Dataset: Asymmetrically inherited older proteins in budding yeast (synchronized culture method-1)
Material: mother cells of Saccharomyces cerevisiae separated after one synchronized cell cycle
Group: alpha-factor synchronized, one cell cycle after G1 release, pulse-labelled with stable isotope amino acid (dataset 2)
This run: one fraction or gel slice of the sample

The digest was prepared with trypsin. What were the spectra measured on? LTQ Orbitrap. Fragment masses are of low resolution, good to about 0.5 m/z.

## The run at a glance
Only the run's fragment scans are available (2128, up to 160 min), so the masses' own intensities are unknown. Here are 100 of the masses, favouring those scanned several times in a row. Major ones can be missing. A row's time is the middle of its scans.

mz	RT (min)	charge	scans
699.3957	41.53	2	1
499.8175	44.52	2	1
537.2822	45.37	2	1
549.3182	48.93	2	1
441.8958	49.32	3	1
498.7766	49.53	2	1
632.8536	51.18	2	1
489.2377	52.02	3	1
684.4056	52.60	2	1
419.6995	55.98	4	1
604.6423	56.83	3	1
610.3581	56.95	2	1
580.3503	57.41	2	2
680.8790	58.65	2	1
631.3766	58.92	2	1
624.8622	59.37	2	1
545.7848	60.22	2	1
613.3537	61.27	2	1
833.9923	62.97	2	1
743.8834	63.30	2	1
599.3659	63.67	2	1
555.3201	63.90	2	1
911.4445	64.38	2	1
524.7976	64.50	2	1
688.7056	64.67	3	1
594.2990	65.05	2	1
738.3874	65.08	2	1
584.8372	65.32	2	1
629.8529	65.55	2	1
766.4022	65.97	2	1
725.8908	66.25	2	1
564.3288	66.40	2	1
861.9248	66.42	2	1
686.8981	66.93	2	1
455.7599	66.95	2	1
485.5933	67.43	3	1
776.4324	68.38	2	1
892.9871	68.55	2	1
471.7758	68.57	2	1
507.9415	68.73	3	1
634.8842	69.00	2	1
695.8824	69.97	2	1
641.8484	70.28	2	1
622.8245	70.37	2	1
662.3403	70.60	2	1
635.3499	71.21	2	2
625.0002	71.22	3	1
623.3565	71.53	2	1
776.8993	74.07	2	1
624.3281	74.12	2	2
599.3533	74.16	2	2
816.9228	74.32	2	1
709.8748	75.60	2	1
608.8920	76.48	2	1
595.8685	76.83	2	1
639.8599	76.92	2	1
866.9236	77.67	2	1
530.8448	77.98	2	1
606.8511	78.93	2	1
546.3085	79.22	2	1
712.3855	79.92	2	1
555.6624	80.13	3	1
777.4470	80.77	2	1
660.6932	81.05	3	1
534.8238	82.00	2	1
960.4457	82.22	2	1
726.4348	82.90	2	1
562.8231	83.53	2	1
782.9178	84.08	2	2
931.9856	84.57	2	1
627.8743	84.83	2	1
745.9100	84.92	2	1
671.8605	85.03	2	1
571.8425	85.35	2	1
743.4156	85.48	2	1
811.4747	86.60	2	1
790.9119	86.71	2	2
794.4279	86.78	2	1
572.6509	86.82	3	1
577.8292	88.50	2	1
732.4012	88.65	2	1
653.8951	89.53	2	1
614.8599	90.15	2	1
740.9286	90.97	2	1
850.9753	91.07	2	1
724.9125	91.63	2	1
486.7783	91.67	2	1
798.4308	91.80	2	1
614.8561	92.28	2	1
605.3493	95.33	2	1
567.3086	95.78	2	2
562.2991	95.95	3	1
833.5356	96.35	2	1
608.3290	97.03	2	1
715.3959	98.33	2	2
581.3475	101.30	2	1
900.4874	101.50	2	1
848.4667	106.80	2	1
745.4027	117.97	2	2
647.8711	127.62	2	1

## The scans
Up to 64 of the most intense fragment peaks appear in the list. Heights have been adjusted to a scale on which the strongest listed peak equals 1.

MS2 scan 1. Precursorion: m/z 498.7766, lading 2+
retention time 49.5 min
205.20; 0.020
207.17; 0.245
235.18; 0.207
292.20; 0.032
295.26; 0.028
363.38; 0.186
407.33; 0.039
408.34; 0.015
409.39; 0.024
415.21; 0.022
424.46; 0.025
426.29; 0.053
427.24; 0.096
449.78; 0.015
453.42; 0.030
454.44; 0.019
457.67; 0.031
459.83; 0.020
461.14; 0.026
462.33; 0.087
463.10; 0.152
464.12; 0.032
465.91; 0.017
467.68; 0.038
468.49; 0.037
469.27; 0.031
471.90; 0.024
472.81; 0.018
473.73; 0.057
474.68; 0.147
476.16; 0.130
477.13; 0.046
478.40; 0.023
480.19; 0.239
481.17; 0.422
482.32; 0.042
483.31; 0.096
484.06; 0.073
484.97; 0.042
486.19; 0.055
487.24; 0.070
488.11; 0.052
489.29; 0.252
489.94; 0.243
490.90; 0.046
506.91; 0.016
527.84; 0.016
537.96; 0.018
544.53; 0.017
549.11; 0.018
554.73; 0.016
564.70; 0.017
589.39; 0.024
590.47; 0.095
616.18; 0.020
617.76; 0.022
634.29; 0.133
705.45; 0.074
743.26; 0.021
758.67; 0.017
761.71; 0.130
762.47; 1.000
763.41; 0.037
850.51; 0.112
Fragment annotation:
363.38 y3
590.47 y5
705.45 y6
762.47 y7
235.18 b2
292.20 b3
407.33 b4
634.29 b6
207.17 a2
489.94 precursor-H2O^2
408.34 b4 iso1
763.41 y7 iso1
Rank 1: AYGDVQPLK[Label:13C(6)]
Est. probability: 99%
From: Adenosylhomocysteinase (SAH1, P39954)

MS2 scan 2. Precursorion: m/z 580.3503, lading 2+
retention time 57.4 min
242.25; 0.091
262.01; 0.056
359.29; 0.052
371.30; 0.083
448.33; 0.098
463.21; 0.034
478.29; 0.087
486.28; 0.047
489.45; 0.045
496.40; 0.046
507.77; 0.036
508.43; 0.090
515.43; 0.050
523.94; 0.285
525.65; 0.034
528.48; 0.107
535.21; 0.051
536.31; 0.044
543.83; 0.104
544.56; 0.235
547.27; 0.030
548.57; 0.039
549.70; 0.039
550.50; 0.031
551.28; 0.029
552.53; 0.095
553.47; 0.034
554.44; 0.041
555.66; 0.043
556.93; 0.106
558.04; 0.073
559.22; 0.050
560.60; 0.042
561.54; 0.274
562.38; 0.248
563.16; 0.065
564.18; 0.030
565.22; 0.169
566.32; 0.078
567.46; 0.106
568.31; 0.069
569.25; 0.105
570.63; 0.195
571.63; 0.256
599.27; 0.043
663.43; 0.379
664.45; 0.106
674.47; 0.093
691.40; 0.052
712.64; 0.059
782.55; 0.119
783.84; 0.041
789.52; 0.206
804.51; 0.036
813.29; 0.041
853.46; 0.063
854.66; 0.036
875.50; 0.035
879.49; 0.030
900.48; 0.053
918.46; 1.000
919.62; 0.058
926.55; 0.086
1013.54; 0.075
Fragment annotation:
448.33 y4
561.54 y5
674.47 y6
789.52 y7
918.46 y8
523.94 y9^2
242.25 b2
371.30 b3
486.28 b4
926.55 b8
1013.54 b9
900.48 y8-H2O
571.63 precursor-H2O^2
919.62 y8 iso1
Rank 1: LKEDILTISK
Est. probability: 99%
From: Dynein light chain 1, cytoplasmic (DYN2, Q02647)

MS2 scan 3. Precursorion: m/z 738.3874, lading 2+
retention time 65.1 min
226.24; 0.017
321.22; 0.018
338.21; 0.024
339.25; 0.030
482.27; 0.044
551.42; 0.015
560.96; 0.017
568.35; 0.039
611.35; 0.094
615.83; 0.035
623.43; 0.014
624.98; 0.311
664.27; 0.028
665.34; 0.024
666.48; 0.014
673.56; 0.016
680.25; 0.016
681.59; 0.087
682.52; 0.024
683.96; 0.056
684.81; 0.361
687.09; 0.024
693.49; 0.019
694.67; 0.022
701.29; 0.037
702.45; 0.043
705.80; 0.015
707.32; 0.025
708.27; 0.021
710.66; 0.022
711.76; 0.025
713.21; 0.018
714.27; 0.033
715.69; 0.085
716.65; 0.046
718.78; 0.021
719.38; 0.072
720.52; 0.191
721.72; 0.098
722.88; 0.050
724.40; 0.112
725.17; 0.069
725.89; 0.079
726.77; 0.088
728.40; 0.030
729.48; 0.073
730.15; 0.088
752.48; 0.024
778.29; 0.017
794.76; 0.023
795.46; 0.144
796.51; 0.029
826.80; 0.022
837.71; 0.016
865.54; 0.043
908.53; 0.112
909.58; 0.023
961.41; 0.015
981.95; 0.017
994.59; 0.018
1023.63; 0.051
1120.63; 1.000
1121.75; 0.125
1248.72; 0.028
Fragment annotation:
482.27 y3
611.35 y4
724.40 y5
795.46 y6
908.53 y7
1023.63 y8
1120.63 y9
1248.72 y10
624.98 y10^2
568.35 b5
681.59 b6
752.48 b7
865.54 b8
994.59 b9
707.32 y5-NH3
338.21 b3-H2O
339.25 b3-NH3
729.48 precursor-H2O^2
730.15 precursor-NH3^2
682.52 b6 iso1
796.51 y6 iso1
909.58 y7 iso1
1121.75 y9 iso1
Rank 1: LNKPDIAIEC[Carbamidomethyl]FR
Est. probability: 99%
From: Coatomer subunit alpha (COP1, P53622)

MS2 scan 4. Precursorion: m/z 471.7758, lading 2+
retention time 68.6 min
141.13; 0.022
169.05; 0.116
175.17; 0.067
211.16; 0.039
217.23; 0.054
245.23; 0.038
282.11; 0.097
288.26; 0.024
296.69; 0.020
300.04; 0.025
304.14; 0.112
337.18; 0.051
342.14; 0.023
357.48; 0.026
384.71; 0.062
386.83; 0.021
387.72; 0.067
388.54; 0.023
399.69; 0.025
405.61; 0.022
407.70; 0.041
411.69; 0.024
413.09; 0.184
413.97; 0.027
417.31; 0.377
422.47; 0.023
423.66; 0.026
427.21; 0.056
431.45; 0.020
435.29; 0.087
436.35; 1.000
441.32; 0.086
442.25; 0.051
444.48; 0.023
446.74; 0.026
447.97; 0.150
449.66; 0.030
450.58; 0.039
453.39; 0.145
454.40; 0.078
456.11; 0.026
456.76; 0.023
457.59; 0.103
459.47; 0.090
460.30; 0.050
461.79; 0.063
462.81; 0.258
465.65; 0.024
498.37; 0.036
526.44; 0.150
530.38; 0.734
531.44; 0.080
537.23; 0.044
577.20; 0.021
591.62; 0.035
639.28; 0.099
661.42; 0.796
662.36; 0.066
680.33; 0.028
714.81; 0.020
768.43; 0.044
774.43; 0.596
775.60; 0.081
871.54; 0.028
Fragment annotation:
175.17 y1
304.14 y2
417.31 y3
530.38 y4
661.42 y5
774.43 y6
871.54 y7
436.35 y7^2
169.05 b2
282.11 b3
413.09 b4
526.44 b5
639.28 b6
768.43 b7
141.13 a2
462.81 precursor-H2O^2
413.97 b4 iso1
531.44 y4 iso1
662.36 y5 iso1
775.60 y6 iso1
Rank 1: APLMILER
Est. probability: 99%
From: Methylenetetrahydrofolate reductase 2 (MET13, P53128)

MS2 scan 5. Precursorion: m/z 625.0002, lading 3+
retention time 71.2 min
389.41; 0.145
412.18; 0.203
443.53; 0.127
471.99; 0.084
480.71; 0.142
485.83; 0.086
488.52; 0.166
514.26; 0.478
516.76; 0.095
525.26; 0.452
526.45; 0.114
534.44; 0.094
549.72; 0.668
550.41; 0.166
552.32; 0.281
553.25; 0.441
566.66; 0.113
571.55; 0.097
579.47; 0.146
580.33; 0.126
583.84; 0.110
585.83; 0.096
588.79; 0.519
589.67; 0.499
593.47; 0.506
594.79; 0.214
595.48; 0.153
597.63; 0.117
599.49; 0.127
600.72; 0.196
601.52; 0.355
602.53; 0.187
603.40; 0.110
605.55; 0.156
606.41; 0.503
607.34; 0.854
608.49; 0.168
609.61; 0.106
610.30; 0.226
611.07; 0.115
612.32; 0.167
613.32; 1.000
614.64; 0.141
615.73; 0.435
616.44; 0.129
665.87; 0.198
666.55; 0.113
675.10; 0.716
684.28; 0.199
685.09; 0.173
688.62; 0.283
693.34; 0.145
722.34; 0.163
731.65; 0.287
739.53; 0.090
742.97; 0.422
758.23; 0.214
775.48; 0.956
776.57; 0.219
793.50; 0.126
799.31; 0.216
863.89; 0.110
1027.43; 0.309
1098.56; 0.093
Fragment annotation:
601.52 y5
775.48 y7
480.71 y10^2
594.79 y13^2
675.10 y14^2
731.65 y15^2
412.18 b5
525.26 b6
485.83 b11^2
1027.43 b12
514.26 b12^2
1098.56 b13
549.72 b13^2
593.47 b14^2
693.34 b16^2
742.97 b17^2
863.89 b19^2
684.28 b16-H2O^2
799.31 b8 or b18^2
526.45 b6 iso1
602.53 y5 iso1
776.57 y7 iso1
Rank 1: IGVAAIC[Carbamidomethyl]NGGGGASSIVIEK
Est. probability: 99%
From: Acetyl-CoA acetyltransferase (ERG10, P41338)

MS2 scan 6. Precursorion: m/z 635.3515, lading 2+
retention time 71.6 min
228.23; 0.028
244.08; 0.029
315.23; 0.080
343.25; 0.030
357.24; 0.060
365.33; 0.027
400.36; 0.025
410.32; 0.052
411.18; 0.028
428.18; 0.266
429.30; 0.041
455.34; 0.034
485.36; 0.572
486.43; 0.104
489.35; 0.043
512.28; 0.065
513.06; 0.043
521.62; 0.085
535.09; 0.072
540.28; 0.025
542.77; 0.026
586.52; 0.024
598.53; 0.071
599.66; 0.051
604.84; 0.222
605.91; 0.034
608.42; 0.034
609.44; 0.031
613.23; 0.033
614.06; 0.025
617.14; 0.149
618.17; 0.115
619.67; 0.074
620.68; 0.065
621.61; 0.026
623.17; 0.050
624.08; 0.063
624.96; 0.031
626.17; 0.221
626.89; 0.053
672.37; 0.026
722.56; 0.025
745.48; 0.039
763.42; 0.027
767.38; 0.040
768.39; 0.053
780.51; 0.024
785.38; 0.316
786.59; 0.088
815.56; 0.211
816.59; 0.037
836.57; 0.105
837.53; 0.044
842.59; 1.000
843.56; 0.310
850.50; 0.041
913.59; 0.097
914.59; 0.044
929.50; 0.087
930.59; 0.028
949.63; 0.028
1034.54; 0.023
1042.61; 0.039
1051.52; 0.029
Fragment annotation:
485.36 y4
598.53 y5
745.48 y6
842.59 y7
913.59 y8
521.62 y9^2
357.24 b3
428.18 b4
672.37 b6
785.38 b7
410.32 b4-H2O
767.38 b7-H2O
768.39 b7-NH3
400.36 a4
626.17 precursor-H2O^2
429.30 b4 iso1
486.43 y4 iso1
843.56 y7 iso1
914.59 y8 iso1
Rank 1: LDQAPFIPNVR
Est. probability: 99%
From: Transcription elongation factor SPT6 (SPT6, P23615)

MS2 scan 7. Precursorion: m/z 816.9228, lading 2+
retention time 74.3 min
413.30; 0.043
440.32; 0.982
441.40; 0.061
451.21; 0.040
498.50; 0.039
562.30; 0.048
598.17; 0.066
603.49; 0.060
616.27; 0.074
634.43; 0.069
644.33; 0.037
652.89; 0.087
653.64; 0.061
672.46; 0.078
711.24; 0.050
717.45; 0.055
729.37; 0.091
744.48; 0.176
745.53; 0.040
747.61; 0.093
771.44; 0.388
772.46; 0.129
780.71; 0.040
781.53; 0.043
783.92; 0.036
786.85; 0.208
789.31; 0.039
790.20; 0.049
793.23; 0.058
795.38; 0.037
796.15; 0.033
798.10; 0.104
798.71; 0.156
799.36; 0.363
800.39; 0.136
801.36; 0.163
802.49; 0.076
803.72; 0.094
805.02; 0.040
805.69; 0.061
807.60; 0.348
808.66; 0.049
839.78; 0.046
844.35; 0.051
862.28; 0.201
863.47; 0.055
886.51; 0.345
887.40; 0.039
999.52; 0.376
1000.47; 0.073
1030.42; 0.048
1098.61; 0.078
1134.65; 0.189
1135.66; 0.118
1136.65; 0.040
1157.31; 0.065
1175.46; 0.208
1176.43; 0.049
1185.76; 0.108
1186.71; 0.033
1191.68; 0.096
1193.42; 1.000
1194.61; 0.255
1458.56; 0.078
Fragment annotation:
440.32 y4
603.49 y5
771.44 y7
886.51 y8
999.52 y9
1098.61 y10
1185.76 y11
717.45 y13^2
781.53 y15^2
634.43 b7
747.61 b8
862.28 b9
1030.42 b11
1193.42 b12
616.27 b7-H2O
729.37 b8-H2O
844.35 b9-H2O
1175.46 b12-H2O
807.60 precursor-H2O^2
441.40 y4 iso1
772.46 y7 iso1
863.47 b9 iso1
887.40 y8 iso1
1000.47 y9 iso1
1176.43 b12-H2O iso1
1186.71 y11 iso1
1194.61 b12 iso1
Rank 1: AGATFSVIDPAYPPAR
Est. probability: 99%
From: L-2-aminoadipate reductase (LYS2, P07702)

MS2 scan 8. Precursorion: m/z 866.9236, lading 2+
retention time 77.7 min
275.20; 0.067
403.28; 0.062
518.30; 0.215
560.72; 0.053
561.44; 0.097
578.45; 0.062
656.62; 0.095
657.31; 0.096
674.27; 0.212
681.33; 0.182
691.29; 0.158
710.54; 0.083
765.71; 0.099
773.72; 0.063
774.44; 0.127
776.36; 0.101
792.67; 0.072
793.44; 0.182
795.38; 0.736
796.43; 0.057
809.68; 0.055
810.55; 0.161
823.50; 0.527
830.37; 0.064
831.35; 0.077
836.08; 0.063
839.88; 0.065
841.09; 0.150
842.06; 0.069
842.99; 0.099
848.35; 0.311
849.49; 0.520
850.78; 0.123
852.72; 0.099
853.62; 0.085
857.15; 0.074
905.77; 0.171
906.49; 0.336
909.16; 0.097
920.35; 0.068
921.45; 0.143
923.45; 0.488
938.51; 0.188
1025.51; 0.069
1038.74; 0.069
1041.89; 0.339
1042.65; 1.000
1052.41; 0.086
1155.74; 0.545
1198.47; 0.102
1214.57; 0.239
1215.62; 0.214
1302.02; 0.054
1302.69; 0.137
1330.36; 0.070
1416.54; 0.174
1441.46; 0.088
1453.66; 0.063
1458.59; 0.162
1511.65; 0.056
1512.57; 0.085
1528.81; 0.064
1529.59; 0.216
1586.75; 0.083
Fragment annotation:
1042.65 y9
1155.74 y10
1302.69 y11
1416.54 y12
774.44 y13^2
691.29 b6
1025.51 y9-NH3
674.27 b6-NH3
403.28 a4
776.36 a7
Rank 1: GQMNFILQNYDQAGK[Label:13C(6)]
Est. probability: 60%
From: Mitochondrial import receptor subunit TOM70 (TOM70, P07213), if the peptide is right

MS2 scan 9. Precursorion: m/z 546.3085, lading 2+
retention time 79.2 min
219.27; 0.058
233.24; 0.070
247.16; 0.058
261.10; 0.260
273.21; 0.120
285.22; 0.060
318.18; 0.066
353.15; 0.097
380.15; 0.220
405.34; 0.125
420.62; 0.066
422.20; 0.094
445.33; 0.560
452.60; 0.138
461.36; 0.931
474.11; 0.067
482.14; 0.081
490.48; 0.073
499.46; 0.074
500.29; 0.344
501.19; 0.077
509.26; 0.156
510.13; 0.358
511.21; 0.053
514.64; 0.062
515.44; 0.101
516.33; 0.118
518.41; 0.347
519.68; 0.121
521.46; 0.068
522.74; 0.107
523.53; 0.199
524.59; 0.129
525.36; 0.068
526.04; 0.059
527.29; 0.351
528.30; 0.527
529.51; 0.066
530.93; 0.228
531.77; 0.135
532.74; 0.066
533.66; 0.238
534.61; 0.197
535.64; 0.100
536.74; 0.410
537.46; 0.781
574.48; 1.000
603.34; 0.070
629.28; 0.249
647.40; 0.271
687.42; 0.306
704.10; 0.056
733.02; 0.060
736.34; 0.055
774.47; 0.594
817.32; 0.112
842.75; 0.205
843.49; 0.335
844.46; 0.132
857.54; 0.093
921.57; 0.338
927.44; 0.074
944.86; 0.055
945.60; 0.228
Fragment annotation:
445.33 y4
574.48 y5
687.42 y6
774.47 y7
921.57 y8
461.36 y8^2
318.18 b3
405.34 b4
518.41 b5
647.40 b6
945.60 b9
537.46 precursor-H2O^2
Rank 1: GLFSIEGLQK
Est. probability: 99%
From: Small ribosomal subunit protein mS43 (MRP1, P10662)

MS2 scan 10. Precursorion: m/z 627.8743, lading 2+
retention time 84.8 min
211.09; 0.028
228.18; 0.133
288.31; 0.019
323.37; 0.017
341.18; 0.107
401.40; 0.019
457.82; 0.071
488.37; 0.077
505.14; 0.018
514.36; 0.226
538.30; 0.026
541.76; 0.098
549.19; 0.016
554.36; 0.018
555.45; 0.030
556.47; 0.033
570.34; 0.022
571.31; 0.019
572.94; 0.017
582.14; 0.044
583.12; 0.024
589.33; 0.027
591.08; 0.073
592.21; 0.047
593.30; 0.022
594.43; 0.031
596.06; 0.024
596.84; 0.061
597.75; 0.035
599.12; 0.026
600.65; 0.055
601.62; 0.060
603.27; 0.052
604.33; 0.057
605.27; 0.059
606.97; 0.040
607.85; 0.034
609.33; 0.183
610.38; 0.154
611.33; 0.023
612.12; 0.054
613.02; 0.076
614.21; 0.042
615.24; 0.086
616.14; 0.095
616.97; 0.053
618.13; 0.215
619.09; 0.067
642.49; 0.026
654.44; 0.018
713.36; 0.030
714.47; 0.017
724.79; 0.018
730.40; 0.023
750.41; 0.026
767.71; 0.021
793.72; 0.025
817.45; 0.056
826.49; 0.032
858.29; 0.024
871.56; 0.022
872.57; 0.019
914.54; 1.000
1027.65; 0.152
Fragment annotation:
288.31 y2
401.40 y3
488.37 y4
730.40 y6
817.45 y7
914.54 y8
457.82 y8^2
1027.65 y9
514.36 y9^2
228.18 b2
341.18 b3
654.44 b6
713.36 y6-NH3
211.09 b2-NH3
750.41 b7-NH3
826.49 a8
714.47 y6-NH3 iso1
Rank 1: LNLPSEISIIR
Est. probability: 99%
From: IMP-specific 5'-nucleotidase 1 (ISN1, Q99312)

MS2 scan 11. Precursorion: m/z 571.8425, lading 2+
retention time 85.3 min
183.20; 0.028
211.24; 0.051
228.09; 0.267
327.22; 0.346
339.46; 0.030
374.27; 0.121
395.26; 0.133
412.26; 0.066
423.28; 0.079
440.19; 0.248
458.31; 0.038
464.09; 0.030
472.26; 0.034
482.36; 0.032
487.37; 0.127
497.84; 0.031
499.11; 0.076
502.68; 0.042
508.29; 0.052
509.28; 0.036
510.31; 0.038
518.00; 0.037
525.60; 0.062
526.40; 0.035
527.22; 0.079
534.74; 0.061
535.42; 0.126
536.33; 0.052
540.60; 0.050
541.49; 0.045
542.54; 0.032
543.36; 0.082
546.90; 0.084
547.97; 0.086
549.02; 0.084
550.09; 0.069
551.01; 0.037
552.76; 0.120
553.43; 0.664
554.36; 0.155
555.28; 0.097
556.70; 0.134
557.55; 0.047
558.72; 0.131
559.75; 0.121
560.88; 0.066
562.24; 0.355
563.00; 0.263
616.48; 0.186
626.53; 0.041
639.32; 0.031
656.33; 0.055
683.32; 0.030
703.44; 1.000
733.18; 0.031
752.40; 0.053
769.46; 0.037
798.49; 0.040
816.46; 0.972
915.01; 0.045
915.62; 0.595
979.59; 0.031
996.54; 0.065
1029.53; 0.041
Fragment annotation:
374.27 y3
487.37 y4
616.48 y5
703.44 y6
816.46 y7
915.62 y8
458.31 y8^2
1029.53 y9
228.09 b2
327.22 b3
440.19 b4
527.22 b5
656.33 b6
769.46 b7
996.54 b9
798.49 y7-H2O
211.24 b2-NH3
423.28 b4-NH3
510.31 b5-NH3
639.32 b6-NH3
752.40 b7-NH3
979.59 b9-NH3
412.26 a4
Rank 1: LNVLSELNLK
Est. probability: 99%
From: Cysteine proteinase 1, mitochondrial (LAP3, Q01532)

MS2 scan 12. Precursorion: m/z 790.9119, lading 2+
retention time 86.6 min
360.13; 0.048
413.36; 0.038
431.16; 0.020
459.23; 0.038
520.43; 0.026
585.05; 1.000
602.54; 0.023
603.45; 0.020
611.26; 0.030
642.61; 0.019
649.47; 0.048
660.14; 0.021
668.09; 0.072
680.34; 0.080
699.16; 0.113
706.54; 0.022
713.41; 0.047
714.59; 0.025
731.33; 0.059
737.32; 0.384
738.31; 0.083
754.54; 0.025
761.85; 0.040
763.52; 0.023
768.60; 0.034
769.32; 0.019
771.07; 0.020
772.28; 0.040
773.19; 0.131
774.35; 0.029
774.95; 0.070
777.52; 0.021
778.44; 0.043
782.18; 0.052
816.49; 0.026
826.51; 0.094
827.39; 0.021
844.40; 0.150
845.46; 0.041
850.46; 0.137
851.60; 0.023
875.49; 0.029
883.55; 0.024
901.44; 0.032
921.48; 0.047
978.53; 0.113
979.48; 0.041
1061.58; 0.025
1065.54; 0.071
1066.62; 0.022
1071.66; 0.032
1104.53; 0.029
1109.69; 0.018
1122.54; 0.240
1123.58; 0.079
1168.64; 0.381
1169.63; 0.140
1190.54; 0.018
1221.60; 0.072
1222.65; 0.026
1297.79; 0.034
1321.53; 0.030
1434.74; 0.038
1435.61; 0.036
Fragment annotation:
520.43 y4
680.34 y5
737.32 y6
850.46 y7
921.48 y8
978.53 y9
1065.54 y10
1122.54 y11
1221.60 y12
360.13 b3
459.23 b4
731.33 b8
844.40 b9
901.44 b10
1061.58 b11
1190.54 b12
1321.53 b13
1434.74 b14
1104.53 y11-H2O
713.41 b8-H2O
826.51 b9-H2O
883.55 b10-H2O
816.49 a9
714.59 b8-H2O iso1
738.31 y6 iso1
827.39 b9-H2O iso1
845.46 b9 iso1
851.60 y7 iso1
979.48 y9 iso1
1066.62 y10 iso1
1123.58 y11 iso1
1222.65 y12 iso1
1435.61 b14 iso1
Rank 1: VFLVGSGAIGC[Carbamidomethyl]EMLK
Est. probability: 99%
From: Ubiquitin-activating enzyme E1 1 (UBA1, P22515)

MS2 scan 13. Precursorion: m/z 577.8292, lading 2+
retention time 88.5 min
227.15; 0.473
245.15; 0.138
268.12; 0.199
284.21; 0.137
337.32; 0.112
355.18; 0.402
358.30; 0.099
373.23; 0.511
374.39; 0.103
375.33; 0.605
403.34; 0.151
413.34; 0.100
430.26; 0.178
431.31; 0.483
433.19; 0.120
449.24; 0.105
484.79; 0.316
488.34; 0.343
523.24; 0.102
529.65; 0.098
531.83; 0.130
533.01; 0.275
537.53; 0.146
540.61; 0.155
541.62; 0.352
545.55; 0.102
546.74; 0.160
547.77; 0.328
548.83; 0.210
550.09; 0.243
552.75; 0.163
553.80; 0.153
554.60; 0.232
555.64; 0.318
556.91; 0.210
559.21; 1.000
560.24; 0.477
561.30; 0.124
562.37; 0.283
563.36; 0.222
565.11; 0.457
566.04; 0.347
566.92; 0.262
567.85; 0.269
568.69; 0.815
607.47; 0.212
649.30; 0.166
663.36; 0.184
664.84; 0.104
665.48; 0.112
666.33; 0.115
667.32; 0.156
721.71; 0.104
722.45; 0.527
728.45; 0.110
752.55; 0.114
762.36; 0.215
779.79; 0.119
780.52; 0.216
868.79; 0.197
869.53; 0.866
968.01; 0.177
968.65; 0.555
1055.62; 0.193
Fragment annotation:
607.47 y5
722.45 y6
869.53 y7
968.65 y8
484.79 y8^2
1055.62 y9
433.19 b4
268.12 b3-H2O
568.69 precursor-H2O^2
Rank 1: VSVFDLINNK[Label:13C(6)]
Est. probability: 99%
From: Periodic tryptophan protein 2 (PWP2, P25635)

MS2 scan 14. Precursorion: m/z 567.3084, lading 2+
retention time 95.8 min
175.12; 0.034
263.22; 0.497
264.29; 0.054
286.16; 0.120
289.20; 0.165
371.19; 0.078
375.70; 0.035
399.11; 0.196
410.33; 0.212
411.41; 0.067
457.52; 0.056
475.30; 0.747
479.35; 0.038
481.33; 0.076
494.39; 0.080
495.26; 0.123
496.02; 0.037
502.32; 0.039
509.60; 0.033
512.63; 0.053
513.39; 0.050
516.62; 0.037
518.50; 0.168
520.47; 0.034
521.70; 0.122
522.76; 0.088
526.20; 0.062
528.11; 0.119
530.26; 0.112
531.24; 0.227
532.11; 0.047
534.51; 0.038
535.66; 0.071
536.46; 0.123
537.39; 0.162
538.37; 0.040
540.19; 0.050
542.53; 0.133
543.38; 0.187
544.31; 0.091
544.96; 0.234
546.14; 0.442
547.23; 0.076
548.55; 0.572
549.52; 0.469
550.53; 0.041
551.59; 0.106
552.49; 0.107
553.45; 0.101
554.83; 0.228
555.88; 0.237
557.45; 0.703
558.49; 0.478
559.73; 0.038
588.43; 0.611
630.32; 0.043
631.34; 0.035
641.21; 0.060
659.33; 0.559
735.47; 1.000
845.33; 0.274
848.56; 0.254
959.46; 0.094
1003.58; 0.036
Fragment annotation:
175.12 y1
289.20 y2
475.30 y3
588.43 y4
735.47 y5
848.56 y6
481.33 y7^2
286.16 b3
399.11 b4
546.14 b5
659.33 b6
845.33 b7
959.46 b8
547.23 b5 iso1
Rank 1: GDILFLWNR
Est. probability: 99%
From: Signal peptidase complex catalytic subunit SEC11 (SEC11, P15367)

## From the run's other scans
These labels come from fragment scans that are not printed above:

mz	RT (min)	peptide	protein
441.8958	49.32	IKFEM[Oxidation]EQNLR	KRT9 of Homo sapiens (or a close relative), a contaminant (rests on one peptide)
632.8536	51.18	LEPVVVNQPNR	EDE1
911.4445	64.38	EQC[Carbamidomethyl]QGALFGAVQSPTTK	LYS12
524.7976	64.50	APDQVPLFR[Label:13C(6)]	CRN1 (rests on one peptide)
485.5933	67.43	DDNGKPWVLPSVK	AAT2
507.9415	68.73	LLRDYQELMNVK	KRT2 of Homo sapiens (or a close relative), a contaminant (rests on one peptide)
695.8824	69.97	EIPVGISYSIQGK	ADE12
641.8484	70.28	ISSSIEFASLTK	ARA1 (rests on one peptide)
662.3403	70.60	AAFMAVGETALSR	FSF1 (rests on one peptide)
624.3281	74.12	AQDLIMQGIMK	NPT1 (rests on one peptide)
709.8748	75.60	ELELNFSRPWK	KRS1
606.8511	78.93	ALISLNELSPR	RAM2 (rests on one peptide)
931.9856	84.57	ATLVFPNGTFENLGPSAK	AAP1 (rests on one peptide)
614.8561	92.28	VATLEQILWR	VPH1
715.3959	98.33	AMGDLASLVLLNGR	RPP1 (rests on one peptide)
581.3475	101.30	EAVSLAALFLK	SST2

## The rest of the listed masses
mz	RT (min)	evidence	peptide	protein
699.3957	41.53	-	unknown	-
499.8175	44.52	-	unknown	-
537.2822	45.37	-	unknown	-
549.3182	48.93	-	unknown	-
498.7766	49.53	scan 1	AYGDVQPLK[Label:13C(6)]	SAH1
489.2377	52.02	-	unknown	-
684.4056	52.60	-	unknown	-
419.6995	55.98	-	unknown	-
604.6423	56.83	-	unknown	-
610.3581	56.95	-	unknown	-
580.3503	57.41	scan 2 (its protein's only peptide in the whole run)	LKEDILTISK	DYN2 (rests on one peptide)
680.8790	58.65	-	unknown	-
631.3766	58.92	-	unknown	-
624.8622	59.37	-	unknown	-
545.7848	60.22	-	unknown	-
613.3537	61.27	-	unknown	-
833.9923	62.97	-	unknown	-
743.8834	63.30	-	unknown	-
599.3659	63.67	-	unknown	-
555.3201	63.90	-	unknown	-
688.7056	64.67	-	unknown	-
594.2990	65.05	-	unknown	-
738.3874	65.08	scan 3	LNKPDIAIEC[Carbamidomethyl]FR	COP1
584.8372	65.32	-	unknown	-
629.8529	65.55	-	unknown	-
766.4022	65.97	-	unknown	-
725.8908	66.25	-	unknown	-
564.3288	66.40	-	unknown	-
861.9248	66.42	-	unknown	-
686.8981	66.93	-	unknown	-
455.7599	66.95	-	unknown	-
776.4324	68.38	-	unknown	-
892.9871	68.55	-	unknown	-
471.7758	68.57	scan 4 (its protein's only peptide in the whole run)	APLMILER	MET13 (rests on one peptide)
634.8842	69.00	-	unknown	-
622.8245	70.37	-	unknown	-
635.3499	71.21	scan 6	LDQAPFIPNVR	SPT6
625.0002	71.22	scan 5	IGVAAIC[Carbamidomethyl]NGGGGASSIVIEK	ERG10
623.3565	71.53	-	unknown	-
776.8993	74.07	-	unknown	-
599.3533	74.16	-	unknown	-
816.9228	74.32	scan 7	AGATFSVIDPAYPPAR	LYS2
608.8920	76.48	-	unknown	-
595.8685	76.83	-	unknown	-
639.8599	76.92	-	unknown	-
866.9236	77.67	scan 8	GQMNFILQNYDQAGK[Label:13C(6)] (uncertain)	TOM70, if the peptide is right
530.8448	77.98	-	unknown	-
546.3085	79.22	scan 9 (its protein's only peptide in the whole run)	GLFSIEGLQK	MRP1 (rests on one peptide)
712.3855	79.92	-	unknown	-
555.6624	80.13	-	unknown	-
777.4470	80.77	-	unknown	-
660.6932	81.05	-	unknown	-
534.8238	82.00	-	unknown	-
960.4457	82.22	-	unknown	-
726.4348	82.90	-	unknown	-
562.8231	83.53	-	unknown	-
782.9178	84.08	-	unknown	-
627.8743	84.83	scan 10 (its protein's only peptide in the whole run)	LNLPSEISIIR	ISN1 (rests on one peptide)
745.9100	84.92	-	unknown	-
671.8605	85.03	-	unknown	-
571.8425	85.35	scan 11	LNVLSELNLK	LAP3
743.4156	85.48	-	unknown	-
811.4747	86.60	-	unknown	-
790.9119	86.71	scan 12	VFLVGSGAIGC[Carbamidomethyl]EMLK	UBA1
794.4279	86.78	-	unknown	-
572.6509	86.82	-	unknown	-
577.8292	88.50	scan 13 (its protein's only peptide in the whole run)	VSVFDLINNK[Label:13C(6)]	PWP2 (rests on one peptide)
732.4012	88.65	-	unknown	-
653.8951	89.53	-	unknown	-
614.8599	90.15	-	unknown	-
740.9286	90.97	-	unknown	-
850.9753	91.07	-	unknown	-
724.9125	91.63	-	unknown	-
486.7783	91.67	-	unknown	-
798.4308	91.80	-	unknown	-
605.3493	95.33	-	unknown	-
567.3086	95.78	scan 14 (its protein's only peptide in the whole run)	GDILFLWNR	SEC11 (rests on one peptide)
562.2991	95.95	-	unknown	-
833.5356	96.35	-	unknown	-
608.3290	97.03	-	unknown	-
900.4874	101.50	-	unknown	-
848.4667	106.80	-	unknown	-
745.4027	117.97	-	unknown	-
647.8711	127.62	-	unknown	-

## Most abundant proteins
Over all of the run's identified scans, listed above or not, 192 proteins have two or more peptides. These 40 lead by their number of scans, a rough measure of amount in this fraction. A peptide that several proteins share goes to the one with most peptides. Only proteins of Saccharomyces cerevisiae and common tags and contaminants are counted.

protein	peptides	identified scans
Phosphoglycerate kinase (PGK1, P00560)	3	44
Enolase 2 (ENO2, P00925) (or a close relative)	2	26
Ribosome-associated molecular chaperone SSB2 (SSB2, P40150)	6	24
Large ribosomal subunit protein uL11A (RPL12A, P0CX53)	2	18
Multifunctional protein URA2 (URA2, P07259)	8	10
Fatty acid synthase subunit beta (FAS1, P07149)	7	10
Fatty acid synthase subunit alpha (FAS2, P19097)	6	10
Fructose-bisphosphate aldolase (FBA1, P14540)	4	10
Elongation factor 2 (EFT1, P32324)	7	8
Importin subunit beta-4 (KAP123, P40069)	7	8
Pyruvate kinase 1 (CDC19, P00549)	7	8
Large ribosomal subunit protein uL14A (RPL23A, P0CX41)	2	8
Heat shock protein 104 (HSP104, P31539)	6	7
ATP-dependent 6-phosphofructokinase subunit alpha (PFK1, P16861)	6	7
Lysine--tRNA ligase, cytoplasmic (KRS1, P15180)	5	7
Elongation factor 1-alpha (TEF1, P02994)	3	7
Hexokinase-2 (HXK2, P04807)	6	6
Acetyl-CoA carboxylase (ACC1, Q00955)	5	6
Adenosylhomocysteinase (SAH1, P39954)	5	6
Small ribosomal subunit protein uS3 (RPS3, P05750)	4	6
UDP-N-acetylglucosamine pyrophosphorylase (QRI1, P43123)	4	6
Heat shock protein SSA2 (SSA2, P10592) (or a close relative)	4	6
Pentafunctional AROM polypeptide (ARO1, P08566)	3	6
Heat shock protein homolog SSE1 (SSE1, P32589)	3	6
Pyruvate dehydrogenase E1 component subunit alpha, mitochondrial (PDA1, P16387)	5	5
Import motor subunit, mitochondrial (SSC1, P0CS90)	5	5
Aldehyde dehydrogenase [NAD(P)+] 1 (ALD2, P47771)	5	5
Protein SCP160 (SCP160, P06105)	5	5
ATP synthase subunit beta, mitochondrial (ATP2, P00830)	4	5
Magnesium-activated aldehyde dehydrogenase, cytosolic (ALD6, P54115)	3	5
3-isopropylmalate dehydratase (LEU1, P07264)	2	5
L-2-aminoadipate reductase (LYS2, P07702)	4	4
Keratin, type II cytoskeletal 1 (KRT1, P04264, Homo sapiens), a common contaminant	4	4
Nuclear segregation protein BFR1 (BFR1, P38934)	3	4
Aspartate aminotransferase, cytoplasmic (AAT2, P23542)	3	4
Tryptophan synthase (TRP5, P00931)	3	4
ATP-dependent RNA helicase DED1 (DED1, P06634)	3	4
Mitochondrial import receptor subunit TOM70 (TOM70, P07213)	3	4
Glutamate synthase [NADH] (GLT1, Q12680)	3	4
ATP-dependent molecular chaperone HSP82 (HSP82, P02829) (or a close relative)	3	4